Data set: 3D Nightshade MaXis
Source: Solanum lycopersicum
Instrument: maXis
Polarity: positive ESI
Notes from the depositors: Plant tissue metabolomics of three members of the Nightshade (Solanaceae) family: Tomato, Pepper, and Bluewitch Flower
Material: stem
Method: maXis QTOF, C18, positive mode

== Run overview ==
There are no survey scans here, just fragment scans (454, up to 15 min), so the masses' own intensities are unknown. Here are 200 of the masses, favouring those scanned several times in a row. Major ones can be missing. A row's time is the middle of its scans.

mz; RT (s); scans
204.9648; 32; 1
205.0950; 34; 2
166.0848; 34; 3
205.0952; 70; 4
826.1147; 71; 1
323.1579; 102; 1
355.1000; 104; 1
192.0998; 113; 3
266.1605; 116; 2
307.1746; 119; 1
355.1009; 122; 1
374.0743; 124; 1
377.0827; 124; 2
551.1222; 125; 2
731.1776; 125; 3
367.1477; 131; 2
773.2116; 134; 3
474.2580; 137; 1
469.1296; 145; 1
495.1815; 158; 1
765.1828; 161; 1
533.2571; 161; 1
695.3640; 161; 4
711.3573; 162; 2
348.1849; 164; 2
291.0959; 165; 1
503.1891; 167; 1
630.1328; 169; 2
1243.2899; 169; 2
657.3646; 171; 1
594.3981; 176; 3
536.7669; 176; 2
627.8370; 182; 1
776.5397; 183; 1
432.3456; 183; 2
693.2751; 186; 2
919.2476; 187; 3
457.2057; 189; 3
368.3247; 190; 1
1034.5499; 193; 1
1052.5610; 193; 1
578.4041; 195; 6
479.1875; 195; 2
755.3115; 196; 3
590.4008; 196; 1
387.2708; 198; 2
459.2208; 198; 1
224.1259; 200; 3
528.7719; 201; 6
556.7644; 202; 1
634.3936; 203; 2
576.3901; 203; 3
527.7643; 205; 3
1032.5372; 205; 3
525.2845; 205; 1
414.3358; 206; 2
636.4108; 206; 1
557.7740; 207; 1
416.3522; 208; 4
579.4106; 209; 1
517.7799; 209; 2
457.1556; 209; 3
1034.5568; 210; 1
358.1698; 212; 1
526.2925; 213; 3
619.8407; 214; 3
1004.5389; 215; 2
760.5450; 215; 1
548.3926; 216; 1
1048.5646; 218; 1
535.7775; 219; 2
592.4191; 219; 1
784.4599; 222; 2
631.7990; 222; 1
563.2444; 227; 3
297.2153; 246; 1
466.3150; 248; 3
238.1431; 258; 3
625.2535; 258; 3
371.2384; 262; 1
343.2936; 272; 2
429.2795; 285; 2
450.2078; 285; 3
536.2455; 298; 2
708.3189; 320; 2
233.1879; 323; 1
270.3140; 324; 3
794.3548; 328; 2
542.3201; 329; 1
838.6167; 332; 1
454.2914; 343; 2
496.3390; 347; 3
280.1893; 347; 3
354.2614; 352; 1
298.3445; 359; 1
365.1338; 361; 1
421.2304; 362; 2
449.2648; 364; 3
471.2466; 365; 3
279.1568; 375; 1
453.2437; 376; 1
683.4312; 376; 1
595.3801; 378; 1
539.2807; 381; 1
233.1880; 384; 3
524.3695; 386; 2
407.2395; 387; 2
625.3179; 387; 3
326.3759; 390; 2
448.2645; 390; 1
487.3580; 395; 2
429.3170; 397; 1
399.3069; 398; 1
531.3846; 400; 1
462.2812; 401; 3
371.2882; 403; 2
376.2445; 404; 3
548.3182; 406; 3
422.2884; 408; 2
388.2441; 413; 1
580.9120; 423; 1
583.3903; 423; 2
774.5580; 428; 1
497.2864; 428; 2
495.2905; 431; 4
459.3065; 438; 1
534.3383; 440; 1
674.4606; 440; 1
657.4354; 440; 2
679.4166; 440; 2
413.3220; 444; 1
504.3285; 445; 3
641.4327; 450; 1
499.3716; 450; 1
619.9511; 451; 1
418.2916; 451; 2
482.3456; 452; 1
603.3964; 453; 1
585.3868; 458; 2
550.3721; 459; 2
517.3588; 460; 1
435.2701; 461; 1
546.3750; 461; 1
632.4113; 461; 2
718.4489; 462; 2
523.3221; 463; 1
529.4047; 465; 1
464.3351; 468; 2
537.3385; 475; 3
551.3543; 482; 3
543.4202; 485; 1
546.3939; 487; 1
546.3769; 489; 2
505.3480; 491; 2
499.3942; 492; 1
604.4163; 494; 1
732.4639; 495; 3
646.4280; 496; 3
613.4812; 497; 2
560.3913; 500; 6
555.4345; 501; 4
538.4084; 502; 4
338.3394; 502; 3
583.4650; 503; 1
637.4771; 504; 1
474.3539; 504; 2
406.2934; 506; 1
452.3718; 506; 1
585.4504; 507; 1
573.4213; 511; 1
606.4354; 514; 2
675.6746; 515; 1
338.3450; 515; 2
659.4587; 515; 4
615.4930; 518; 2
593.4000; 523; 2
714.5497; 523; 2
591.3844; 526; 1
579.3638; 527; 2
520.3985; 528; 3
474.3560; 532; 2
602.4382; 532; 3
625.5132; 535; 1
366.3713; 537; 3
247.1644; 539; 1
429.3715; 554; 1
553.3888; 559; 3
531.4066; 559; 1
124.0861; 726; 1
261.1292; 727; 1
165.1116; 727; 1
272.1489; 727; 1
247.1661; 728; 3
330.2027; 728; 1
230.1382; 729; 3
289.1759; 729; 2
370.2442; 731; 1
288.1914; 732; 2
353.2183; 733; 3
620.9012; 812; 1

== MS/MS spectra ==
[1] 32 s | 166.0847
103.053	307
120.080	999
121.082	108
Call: Fragments: 120.080 C8H10N+, 103.053 C8H7+. C9H11NO2, seen as [M+H]+. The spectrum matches Phenylalanine, NC(Cc1ccccc1)C(=O)O (MSI level 2). (Carboxylic acids and derivatives)

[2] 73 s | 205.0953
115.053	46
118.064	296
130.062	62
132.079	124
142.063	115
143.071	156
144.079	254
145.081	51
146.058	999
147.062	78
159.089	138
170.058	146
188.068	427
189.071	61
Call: Neutral losses: H3N (ammonia) to 188.068. Tryptophan, C11H12N2O2, [M+H]+, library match (level 2). SMILES NC(Cc1c[nH]c2ccccc12)C(=O)O. Class: Organoheterocyclic compounds > Indoles and derivatives.

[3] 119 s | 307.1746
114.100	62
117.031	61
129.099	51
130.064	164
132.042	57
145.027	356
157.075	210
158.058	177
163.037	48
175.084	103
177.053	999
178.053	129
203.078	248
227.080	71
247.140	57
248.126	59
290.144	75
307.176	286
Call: Tentatively Feruloyl agmatine, COc1cc(C=CC(=O)NCCCCNC(=N)N)ccc1O (C15H22N4O3, [M+H]+). Class: Cinnamic acids and derivatives.
Candidates for C15H22N4O3 [M+H]+, with the chance of each: Feruloyl agmatine, COc1cc(C=CC(=O)NCCCCNC(=N)N)ccc1O (0.66); none of these (0.34)

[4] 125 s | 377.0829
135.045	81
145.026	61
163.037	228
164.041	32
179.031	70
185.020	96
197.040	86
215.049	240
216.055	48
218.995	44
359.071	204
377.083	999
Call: Assigned product ions: 359.071 C16H16NaO8+, 215.049 C7H12NaO6+, 185.020 C9H6NaO3+, 163.037 C9H7O3+. [M+Na]+, C16H18O9, O=C(C=Cc1ccc(O)c(O)c1)OC1CC(O)(C(=O)O)CC(O)C1O, Chlorogenic Acid [level 2] The isomer Cryptochlorogenic acid (O=C(C=Cc1ccc(O)c(O)c1)OC1C(O)CC(O)(C(=O)O)CC1O) fits about as well. (Organic oxygen compounds > Organooxygen compounds)

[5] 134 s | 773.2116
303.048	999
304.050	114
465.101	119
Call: Tentatively CC1OC(OCC2OC(Oc3cc(O)c4c(=O)c(OC5OC(CO)C(O)C(O)C5O)c(-c5ccc(O)c(O)c5)oc4c3)C(O)C(O)C2O)C(O)C(O)C1O or a related isomer (C33H40O21, [M+H]+). Class: Flavonoids.

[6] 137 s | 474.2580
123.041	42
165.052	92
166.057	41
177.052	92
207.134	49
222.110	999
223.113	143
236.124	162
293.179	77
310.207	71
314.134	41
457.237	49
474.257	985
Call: Fragments: 222.110 C12H16NO3+, 177.052 C10H9O3+, 165.052 C9H9O3+. Likely Di-dihydrocaffeoyl spermidine, O=C(CCc1ccc(O)c(O)c1)NCCCCNCCCNC(=O)CCc1ccc(O)c(O)c1 (C25H35N3O6, [M+H]+). Class: Phenols.
Candidates for C25H35N3O6 [M+H]+, with the chance of each: Di-dihydrocaffeoyl spermidine, O=C(CCc1ccc(O)c(O)c1)NCCCCNCCCNC(=O)CCc1ccc(O)c(O)c1 (0.77); NCCCCN(CCCNC(=O)CCc1ccc(O)c(O)c1)C(=O)CCc1ccc(O)c(O)c1 (0.06); NCCCNCCCCN(C(=O)CCc1ccc(O)c(O)c1)C(=O)CCc1ccc(O)c(O)c1 (0.03); NCCCN(CCCCNC(=O)CCc1ccc(O)c(O)c1)C(=O)CCc1ccc(O)c(O)c1 (0.03); none of these (0.11)

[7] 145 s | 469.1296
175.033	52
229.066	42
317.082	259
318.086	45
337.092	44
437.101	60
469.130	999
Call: Losses from the precursor: CH4O to 437.101. Fragment formulas: 437.101 C18H22NaO11+, 229.066 C8H14NaO6+. [M+Na]+ of C19H26O12; probably Gaultherin, COC(=O)c1ccccc1OC1OC(COC2OCC(O)C(O)C2O)C(O)C(O)C1O or a near isomer. Class: Organooxygen compounds.
Candidates for C19H26O12 [M+Na]+, with the chance of each: Gaultherin, COC(=O)c1ccccc1OC1OC(COC2OCC(O)C(O)C2O)C(O)C(O)C1O (0.40); none of these (0.60)

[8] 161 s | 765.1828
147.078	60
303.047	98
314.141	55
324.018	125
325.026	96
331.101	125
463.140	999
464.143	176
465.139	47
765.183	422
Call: Fragment formulas: 331.101 C14H19O9+, 303.047 C15H11O7+, 147.078 C10H11O+. [M+Na]+ of C32H38O20: quercetin 3-(2G-xylosylrutinoside), CC1OC(OCC2OC(Oc3c(-c4ccc(O)c(O)c4)oc4cc(O)cc(O)c4c3=O)C(OC3OCC(O)C(O)C3O)C(O)C2O)C(O)C(O)C1O, or an isomer much like it. Class: Flavonoids.
Candidates for C32H38O20 [M+Na]+, with the chance of each: quercetin 3-(2G-xylosylrutinoside), CC1OC(OCC2OC(Oc3c(-c4ccc(O)c(O)c4)oc4cc(O)cc(O)c4c3=O)C(OC3OCC(O)C(O)C3O)C(O)C2O)C(O)C(O)C1O (0.08); CC1OC(OCC2OC(Oc3c(-c4ccc(O)c(O)c4)oc4cc(O)cc(O)c4c3=O)C(OC3OCC(O)(CO)C3O)C(O)C2O)C(O)C(O)C1O (0.07); Helicianeoide B, CC1OC(Oc2c(-c3ccc(O)c(O)c3)oc3cc(O)cc(O)c3c2=O)C(OC2OC(COC3OCC(O)C(O)C3O)C(O)C(O)C2O)C(O)C1O (0.04); CC1OC(OCC2OC(Oc3c(-c4ccc(O)c(O)c4)oc4cc(O)cc(O)c4c3=O)C(O)C(OC3OCC(O)C(O)C3O)C2O)C(O)C(O)C1O (0.03); none of these (0.78)

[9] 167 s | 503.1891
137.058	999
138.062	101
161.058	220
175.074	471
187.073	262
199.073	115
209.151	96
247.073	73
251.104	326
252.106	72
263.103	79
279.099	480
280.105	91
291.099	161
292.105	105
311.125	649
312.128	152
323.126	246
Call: Peaks explained: 311.125 C19H19O4+, 279.099 C18H15O3+, 251.104 C17H15O2+, 187.073 C12H11O2+, 175.074 C11H11O2+, 137.058 C8H9O2+. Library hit: Dehydrodiconiferyl alcohol 4-O-beta-D-glucopyranoside; C26H32O11; [M+H-H2O]+; C1(CO)OC(Oc2ccc(C3Oc4c(OC)cc(C=CCO)cc4C3CO)cc2OC)C(O)C(O)C1O. Isomers are not excluded. Belongs to 2-arylbenzofuran flavonoids.

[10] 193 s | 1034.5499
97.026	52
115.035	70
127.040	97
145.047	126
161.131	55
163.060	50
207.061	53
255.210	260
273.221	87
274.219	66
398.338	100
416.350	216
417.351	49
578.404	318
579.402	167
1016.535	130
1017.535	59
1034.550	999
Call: Losses from the precursor: H2O to 1016.535. Peaks explained: 1016.535 C50H82NO20+, 416.350 C27H46NO2+, 398.338 C27H44NO+, 255.210 C19H27+, 161.131 C12H17+. [M+H]+ of C50H83NO21; probably Tomatine, CC1CCC2(NC1)OC1CC3C4CCC5CC(OC6OC(CO)C(OC7OC(CO)C(O)C(OC8OCC(O)C(O)C8O)C7OC7OC(CO)C(O)C(O)C7O)C(O)C6O)CCC5(C)C4CCC3(C)C1C2C or a near isomer. Class: Steroids and steroid derivatives.

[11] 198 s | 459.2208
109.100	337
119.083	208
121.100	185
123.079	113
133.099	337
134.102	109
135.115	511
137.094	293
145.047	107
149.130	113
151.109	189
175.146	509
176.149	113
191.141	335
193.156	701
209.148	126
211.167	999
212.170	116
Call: Losses from the precursor: C12H20O10 to 135.115. Fragments: 211.167 C13H23O2+, 193.156 C13H21O+, 175.146 C13H19+, 135.115 C10H15+, 133.099 C10H13+, 109.100 C8H13+. Tentatively CC1=CC(=O)CC(C)(C)C1CCC(C)OC1OC(COC(=O)CC(=O)O)C(O)C(O)C1O or a related isomer (C22H34O10, [M+H]+). Class: Fatty Acyls.

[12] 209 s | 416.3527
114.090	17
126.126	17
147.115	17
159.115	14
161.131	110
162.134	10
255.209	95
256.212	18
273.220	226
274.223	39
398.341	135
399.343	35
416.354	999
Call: Peaks explained: 273.220 C19H29O+, 255.209 C19H27+, 161.131 C12H17+, 147.115 C11H15+. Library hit: Tomatidine; C27H45NO2; [M+H]+; CC1CCC2(NC1)OC1CC3C4CCC5CC(O)CCC5(C)C4CCC3(C)C1C2C. Belongs to Lipids and lipid-like molecules / Steroids and steroid derivatives.

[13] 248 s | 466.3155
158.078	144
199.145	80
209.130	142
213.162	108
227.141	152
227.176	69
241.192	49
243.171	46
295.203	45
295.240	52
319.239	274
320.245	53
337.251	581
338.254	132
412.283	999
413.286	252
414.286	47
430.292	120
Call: Neutral losses: H4O2 (two waters) to 430.292. [M+H]+ of glycocholic acid (C26H43NO6); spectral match. CC(CCC(=O)NCC(=O)O)C1CCC2C3C(O)CC4CC(O)CCC4(C)C3CC(O)C12C. Compound class: Steroids and steroid derivatives.

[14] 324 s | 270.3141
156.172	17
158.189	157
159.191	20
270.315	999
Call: Fragment formulas: 158.189 C10H24N+, 156.172 C10H22N+. Likely Dimethyldioctylammonium, CCCCCCCC[N+](C)(C)CCCCCCCC (C18H40N, [M]+). Class: Organonitrogen compounds.
Candidates for C18H40N [M]+, with the chance of each: Dimethyldioctylammonium, CCCCCCCC[N+](C)(C)CCCCCCCC (0.83); none of these (0.17)

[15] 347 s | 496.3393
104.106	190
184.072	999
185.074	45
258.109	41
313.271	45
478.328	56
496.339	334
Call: Lipid: LPC 16:0 (C24H50NO7P, [M+H]+).

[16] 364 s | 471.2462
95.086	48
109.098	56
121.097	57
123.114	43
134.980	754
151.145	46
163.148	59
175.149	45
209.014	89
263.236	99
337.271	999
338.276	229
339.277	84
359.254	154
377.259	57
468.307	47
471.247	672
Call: Tentatively CCCCCC=CCC=CCCCCCCCC(=O)OCC(O)COP(=O)(O)OC or a related isomer (C22H41O7P, [M+Na]+). Class: Glycerophospholipids.

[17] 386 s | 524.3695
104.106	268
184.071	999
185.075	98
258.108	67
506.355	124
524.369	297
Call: Fragment formulas: 506.355 C26H53NO6P+, 258.108 C8H21NO6P+, 184.071 C5H15NO4P+, 104.106 C5H14NO+. Lipid: LPC 18:0 (C26H54NO7P, [M+H]+).

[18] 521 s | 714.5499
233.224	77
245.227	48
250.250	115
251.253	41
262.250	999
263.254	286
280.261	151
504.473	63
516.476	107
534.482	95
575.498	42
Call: Assigned product ions: 280.261 C18H34NO+, 262.250 C18H32N+. Tentatively the lipid HexCer 34:2;O3 (C40H75NO9, [M+H]+).

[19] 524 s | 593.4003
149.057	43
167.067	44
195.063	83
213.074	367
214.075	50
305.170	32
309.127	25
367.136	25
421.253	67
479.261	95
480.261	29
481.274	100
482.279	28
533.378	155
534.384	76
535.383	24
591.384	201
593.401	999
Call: Losses from the precursor: C2H4O2 to 533.378. Assigned product ions: 481.274 C24H42NaO8+, 213.074 C10H13O5+. Tentatively tris(2-ethylhexyl) 2-acetyloxypropane-1,2,3-tricarboxylate, CCCCC(CC)COC(=O)CC(CC(=O)OCC(CC)CCCC)(OC(C)=O)C(=O)OCC(CC)CCCC (C32H58O8, [M+Na]+). Class: Carboxylic acids and derivatives.
Candidates for C32H58O8 [M+Na]+, with the chance of each: tris(2-ethylhexyl) 2-acetyloxypropane-1,2,3-tricarboxylate, CCCCC(CC)COC(=O)CC(CC(=O)OCC(CC)CCCC)(OC(C)=O)C(=O)OCC(CC)CCCC (0.57); CC(=O)OC(CC(=O)OCCCCCC(C)C)(CC(=O)OCCCCCC(C)C)C(=O)OCCCCCC(C)C (0.06); none of these (0.37)

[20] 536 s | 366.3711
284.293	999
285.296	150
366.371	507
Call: [M+H]+ of C24H47NO; probably N-cyclohexyloctadecanamide, CCCCCCCCCCCCCCCCCC(=O)NC1CCCCC1 or a near isomer. Class: Fatty Acyls.

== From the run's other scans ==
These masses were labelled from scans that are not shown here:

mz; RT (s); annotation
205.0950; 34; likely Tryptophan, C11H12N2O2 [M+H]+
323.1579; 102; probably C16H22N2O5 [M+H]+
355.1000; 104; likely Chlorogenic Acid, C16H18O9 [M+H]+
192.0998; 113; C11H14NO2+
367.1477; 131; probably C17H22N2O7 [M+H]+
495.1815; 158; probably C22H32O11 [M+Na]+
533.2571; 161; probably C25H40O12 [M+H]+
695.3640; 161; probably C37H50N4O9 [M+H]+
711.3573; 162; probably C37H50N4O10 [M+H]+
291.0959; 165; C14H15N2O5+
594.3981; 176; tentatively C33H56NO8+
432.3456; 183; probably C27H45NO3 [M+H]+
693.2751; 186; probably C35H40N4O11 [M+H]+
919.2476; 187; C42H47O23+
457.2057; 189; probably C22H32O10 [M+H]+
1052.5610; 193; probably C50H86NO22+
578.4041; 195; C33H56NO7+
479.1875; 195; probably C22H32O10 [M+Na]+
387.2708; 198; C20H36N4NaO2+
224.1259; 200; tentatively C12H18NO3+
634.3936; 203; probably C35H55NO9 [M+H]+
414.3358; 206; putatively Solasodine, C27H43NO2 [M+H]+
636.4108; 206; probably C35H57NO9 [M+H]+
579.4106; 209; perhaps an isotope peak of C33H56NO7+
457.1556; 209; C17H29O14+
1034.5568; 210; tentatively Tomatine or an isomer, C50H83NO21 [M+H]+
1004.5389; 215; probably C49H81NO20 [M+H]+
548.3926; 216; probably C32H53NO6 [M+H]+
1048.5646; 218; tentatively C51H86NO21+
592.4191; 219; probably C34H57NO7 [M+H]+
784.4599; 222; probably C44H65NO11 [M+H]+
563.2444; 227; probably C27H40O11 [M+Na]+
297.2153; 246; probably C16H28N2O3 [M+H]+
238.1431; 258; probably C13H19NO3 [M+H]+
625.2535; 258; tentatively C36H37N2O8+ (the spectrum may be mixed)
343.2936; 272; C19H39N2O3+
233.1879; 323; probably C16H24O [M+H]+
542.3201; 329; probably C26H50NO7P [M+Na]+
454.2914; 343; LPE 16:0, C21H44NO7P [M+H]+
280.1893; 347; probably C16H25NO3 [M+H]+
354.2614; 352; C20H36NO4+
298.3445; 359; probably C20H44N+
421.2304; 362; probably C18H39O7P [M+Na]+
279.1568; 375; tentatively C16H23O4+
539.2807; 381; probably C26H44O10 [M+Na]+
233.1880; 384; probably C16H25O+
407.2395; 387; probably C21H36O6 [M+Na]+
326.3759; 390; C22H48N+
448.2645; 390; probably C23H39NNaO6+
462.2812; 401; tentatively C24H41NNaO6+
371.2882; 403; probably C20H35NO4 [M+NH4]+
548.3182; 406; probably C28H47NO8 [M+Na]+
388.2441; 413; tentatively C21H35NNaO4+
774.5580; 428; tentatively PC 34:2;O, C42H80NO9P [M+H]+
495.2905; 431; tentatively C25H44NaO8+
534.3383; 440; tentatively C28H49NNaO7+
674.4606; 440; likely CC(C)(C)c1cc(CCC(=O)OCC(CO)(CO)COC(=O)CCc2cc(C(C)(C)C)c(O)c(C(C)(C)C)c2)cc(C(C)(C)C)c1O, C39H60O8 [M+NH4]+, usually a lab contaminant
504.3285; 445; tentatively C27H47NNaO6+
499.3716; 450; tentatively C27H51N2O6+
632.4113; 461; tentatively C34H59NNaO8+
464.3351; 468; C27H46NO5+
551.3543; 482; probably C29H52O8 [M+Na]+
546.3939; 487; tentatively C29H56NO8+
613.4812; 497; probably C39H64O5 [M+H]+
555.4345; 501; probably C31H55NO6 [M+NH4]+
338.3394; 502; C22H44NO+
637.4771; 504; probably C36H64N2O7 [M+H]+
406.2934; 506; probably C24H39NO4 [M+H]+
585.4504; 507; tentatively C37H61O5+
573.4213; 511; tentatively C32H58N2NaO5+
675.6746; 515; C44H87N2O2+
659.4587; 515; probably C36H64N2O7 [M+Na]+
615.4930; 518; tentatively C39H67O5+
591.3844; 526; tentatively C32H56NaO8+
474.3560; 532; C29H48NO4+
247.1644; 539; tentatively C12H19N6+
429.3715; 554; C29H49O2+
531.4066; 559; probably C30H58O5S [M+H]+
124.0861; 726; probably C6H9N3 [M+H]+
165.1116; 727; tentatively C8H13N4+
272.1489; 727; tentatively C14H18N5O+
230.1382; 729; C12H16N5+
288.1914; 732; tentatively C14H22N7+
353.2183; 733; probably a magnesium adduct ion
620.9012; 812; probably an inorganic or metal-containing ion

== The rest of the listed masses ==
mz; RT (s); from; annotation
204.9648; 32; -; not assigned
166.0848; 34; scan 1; putatively Phenylalanine, C9H11NO2 [M+H]+
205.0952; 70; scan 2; putatively Tryptophan, C11H12N2O2 [M+H]+
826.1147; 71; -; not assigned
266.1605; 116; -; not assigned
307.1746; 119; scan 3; tentatively Feruloyl agmatine, C15H22N4O3 [M+H]+
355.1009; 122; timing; probably [M+H]+ of the molecule that gives 377.0827 (putatively Chlorogenic Acid or an isomer)
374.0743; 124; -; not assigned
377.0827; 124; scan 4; putatively Chlorogenic Acid or an isomer, C16H18O9 [M+Na]+
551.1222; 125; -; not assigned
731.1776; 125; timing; probably [2M+Na]+ of the molecule that gives 377.0827 (putatively Chlorogenic Acid or an isomer)
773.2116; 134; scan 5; tentatively CC1OC(OCC2OC(Oc3cc(O)c4c(=O)c(OC5OC(CO)C(O)C(O)C5O)c(-c5ccc(O)c(O)c5)oc4c3)C(O)C(O)C2O)C(O)C(O)C1O or an isomer, C33H40O21 [M+H]+
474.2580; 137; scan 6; likely Di-dihydrocaffeoyl spermidine, C25H35N3O6 [M+H]+
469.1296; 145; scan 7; likely Gaultherin or an isomer, C19H26O12 [M+Na]+
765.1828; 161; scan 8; quercetin 3-(2G-xylosylrutinoside) or an isomer, C32H38O20 [M+Na]+
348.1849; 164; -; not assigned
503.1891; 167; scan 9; putatively Dehydrodiconiferyl alcohol 4-O-beta-D-glucopyranoside or an isomer, C26H32O11 [M+H-H2O]+
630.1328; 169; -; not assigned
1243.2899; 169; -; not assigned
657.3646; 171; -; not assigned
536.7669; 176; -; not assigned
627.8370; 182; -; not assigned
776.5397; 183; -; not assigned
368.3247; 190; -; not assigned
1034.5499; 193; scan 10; likely Tomatine or an isomer, C50H83NO21 [M+H]+
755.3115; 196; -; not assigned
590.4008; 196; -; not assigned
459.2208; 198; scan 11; tentatively CC1=CC(=O)CC(C)(C)C1CCC(C)OC1OC(COC(=O)CC(=O)O)C(O)C(O)C1O or an isomer, C22H34O10 [M+H]+
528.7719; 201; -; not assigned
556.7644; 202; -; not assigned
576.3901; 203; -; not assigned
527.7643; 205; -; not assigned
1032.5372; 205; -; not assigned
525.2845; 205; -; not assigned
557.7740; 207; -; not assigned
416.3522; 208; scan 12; putatively Tomatidine, C27H45NO2 [M+H]+
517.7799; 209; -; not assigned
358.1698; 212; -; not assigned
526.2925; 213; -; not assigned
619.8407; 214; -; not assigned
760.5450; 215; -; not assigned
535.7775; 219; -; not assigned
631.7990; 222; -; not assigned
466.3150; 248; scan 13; putatively glycocholic acid, C26H43NO6 [M+H]+
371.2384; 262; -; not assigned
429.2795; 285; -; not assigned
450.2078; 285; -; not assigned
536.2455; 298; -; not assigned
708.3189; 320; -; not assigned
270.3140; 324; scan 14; likely Dimethyldioctylammonium, C18H40N [M]+, usually a lab contaminant
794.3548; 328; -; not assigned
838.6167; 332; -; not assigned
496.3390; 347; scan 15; LPC 16:0, C24H50NO7P [M+H]+
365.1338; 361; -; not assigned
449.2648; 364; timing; probably [M+H]+ of the molecule that gives 471.2466 (tentatively CCCCCC=CCC=CCCCCCCCC(=O)OCC(O)COP(=O)(O)OC or an isomer)
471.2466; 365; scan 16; tentatively CCCCCC=CCC=CCCCCCCCC(=O)OCC(O)COP(=O)(O)OC or an isomer, C22H41O7P [M+Na]+
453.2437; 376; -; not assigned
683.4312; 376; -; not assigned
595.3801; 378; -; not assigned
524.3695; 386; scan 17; LPC 18:0, C26H54NO7P [M+H]+
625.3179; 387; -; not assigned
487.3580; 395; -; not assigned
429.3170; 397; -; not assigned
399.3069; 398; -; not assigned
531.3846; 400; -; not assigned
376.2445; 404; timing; probably [M+Na]+ of the molecule that gives 371.2882 (C20H35NO4)
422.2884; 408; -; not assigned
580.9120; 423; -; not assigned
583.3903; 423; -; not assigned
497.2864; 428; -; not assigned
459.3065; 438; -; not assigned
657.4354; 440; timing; probably [M+H]+ of the molecule that gives 674.4606 (C39H60O8), usually a lab contaminant
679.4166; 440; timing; probably [M+Na]+ of the molecule that gives 674.4606 (C39H60O8), usually a lab contaminant
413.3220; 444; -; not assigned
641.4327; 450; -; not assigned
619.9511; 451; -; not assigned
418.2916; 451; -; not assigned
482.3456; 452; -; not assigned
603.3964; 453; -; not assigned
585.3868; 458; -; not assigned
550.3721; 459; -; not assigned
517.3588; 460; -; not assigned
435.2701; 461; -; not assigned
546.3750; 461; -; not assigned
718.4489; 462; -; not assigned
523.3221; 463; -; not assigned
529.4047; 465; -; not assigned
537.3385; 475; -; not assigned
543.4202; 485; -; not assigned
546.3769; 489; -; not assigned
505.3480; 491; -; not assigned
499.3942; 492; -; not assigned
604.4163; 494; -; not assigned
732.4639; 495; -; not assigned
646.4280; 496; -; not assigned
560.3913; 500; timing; probably [M+Na]+ of the molecule that gives 555.4345 (C31H55NO6)
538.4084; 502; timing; probably [M+H]+ of the molecule that gives 555.4345 (C31H55NO6)
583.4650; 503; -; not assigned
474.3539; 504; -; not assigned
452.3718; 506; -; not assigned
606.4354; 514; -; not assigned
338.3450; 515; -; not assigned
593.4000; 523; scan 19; tentatively tris(2-ethylhexyl) 2-acetyloxypropane-1,2,3-tricarboxylate, C32H58O8 [M+Na]+, usually a lab contaminant
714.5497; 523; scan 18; tentatively HexCer 34:2;O3, C40H75NO9 [M+H]+
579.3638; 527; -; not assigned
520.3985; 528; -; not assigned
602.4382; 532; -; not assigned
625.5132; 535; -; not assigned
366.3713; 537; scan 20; likely N-cyclohexyloctadecanamide or an isomer, C24H47NO [M+H]+, usually a lab contaminant
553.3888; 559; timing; probably [M+Na]+ of the molecule that gives 531.4066 (C30H58O5S)
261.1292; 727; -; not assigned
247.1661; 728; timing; probably [2M+H]+ of the molecule that gives 124.0861 (C6H9N3)
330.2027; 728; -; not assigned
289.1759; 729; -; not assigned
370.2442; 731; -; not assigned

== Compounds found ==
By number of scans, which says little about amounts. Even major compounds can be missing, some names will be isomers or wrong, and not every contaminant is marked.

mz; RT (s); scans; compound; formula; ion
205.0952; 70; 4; putatively Tryptophan; C11H12N2O2; [M+H]+
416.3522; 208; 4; putatively Tomatidine; C27H45NO2; [M+H]+
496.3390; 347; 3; LPC 16:0; C24H50NO7P; [M+H]+
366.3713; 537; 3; likely N-cyclohexyloctadecanamide or an isomer, usually a lab contaminant; C24H47NO; [M+H]+
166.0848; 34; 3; putatively Phenylalanine; C9H11NO2; [M+H]+
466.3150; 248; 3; putatively glycocholic acid; C26H43NO6; [M+H]+
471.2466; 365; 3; tentatively CCCCCC=CCC=CCCCCCCCC(=O)OCC(O)COP(=O)(O)OC or an isomer; C22H41O7P; [M+Na]+
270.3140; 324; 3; likely Dimethyldioctylammonium, usually a lab contaminant; C18H40N; [M]+
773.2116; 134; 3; tentatively CC1OC(OCC2OC(Oc3cc(O)c4c(=O)c(OC5OC(CO)C(O)C(O)C5O)c(-c5ccc(O)c(O)c5)oc4c3)C(O)C(O)C2O)C(O)C(O)C1O or an isomer; C33H40O21; [M+H]+
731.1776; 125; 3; putatively Chlorogenic Acid or an isomer; C16H18O9; probably [2M+Na]+
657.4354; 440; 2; likely CC(C)(C)c1cc(CCC(=O)OCC(CO)(CO)COC(=O)CCc2cc(C(C)(C)C)c(O)c(C(C)(C)C)c2)cc(C(C)(C)C)c1O, usually a lab contaminant; C39H60O8; probably [M+H]+
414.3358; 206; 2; putatively Solasodine; C27H43NO2; [M+H]+
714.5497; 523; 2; tentatively HexCer 34:2;O3; C40H75NO9; [M+H]+
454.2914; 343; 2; LPE 16:0; C21H44NO7P; [M+H]+
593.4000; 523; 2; tentatively tris(2-ethylhexyl) 2-acetyloxypropane-1,2,3-tricarboxylate, usually a lab contaminant; C32H58O8; [M+Na]+
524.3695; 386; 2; LPC 18:0; C26H54NO7P; [M+H]+
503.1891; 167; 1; putatively Dehydrodiconiferyl alcohol 4-O-beta-D-glucopyranoside or an isomer; C26H32O11; [M+H-H2O]+
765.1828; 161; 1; quercetin 3-(2G-xylosylrutinoside) or an isomer; C32H38O20; [M+Na]+
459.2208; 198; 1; tentatively CC1=CC(=O)CC(C)(C)C1CCC(C)OC1OC(COC(=O)CC(=O)O)C(O)C(O)C1O or an isomer; C22H34O10; [M+H]+
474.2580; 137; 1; likely Di-dihydrocaffeoyl spermidine; C25H35N3O6; [M+H]+
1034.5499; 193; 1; likely Tomatine or an isomer; C50H83NO21; [M+H]+
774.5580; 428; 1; tentatively PC 34:2;O; C42H80NO9P; [M+H]+
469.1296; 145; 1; likely Gaultherin or an isomer; C19H26O12; [M+Na]+
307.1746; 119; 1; tentatively Feruloyl agmatine; C15H22N4O3; [M+H]+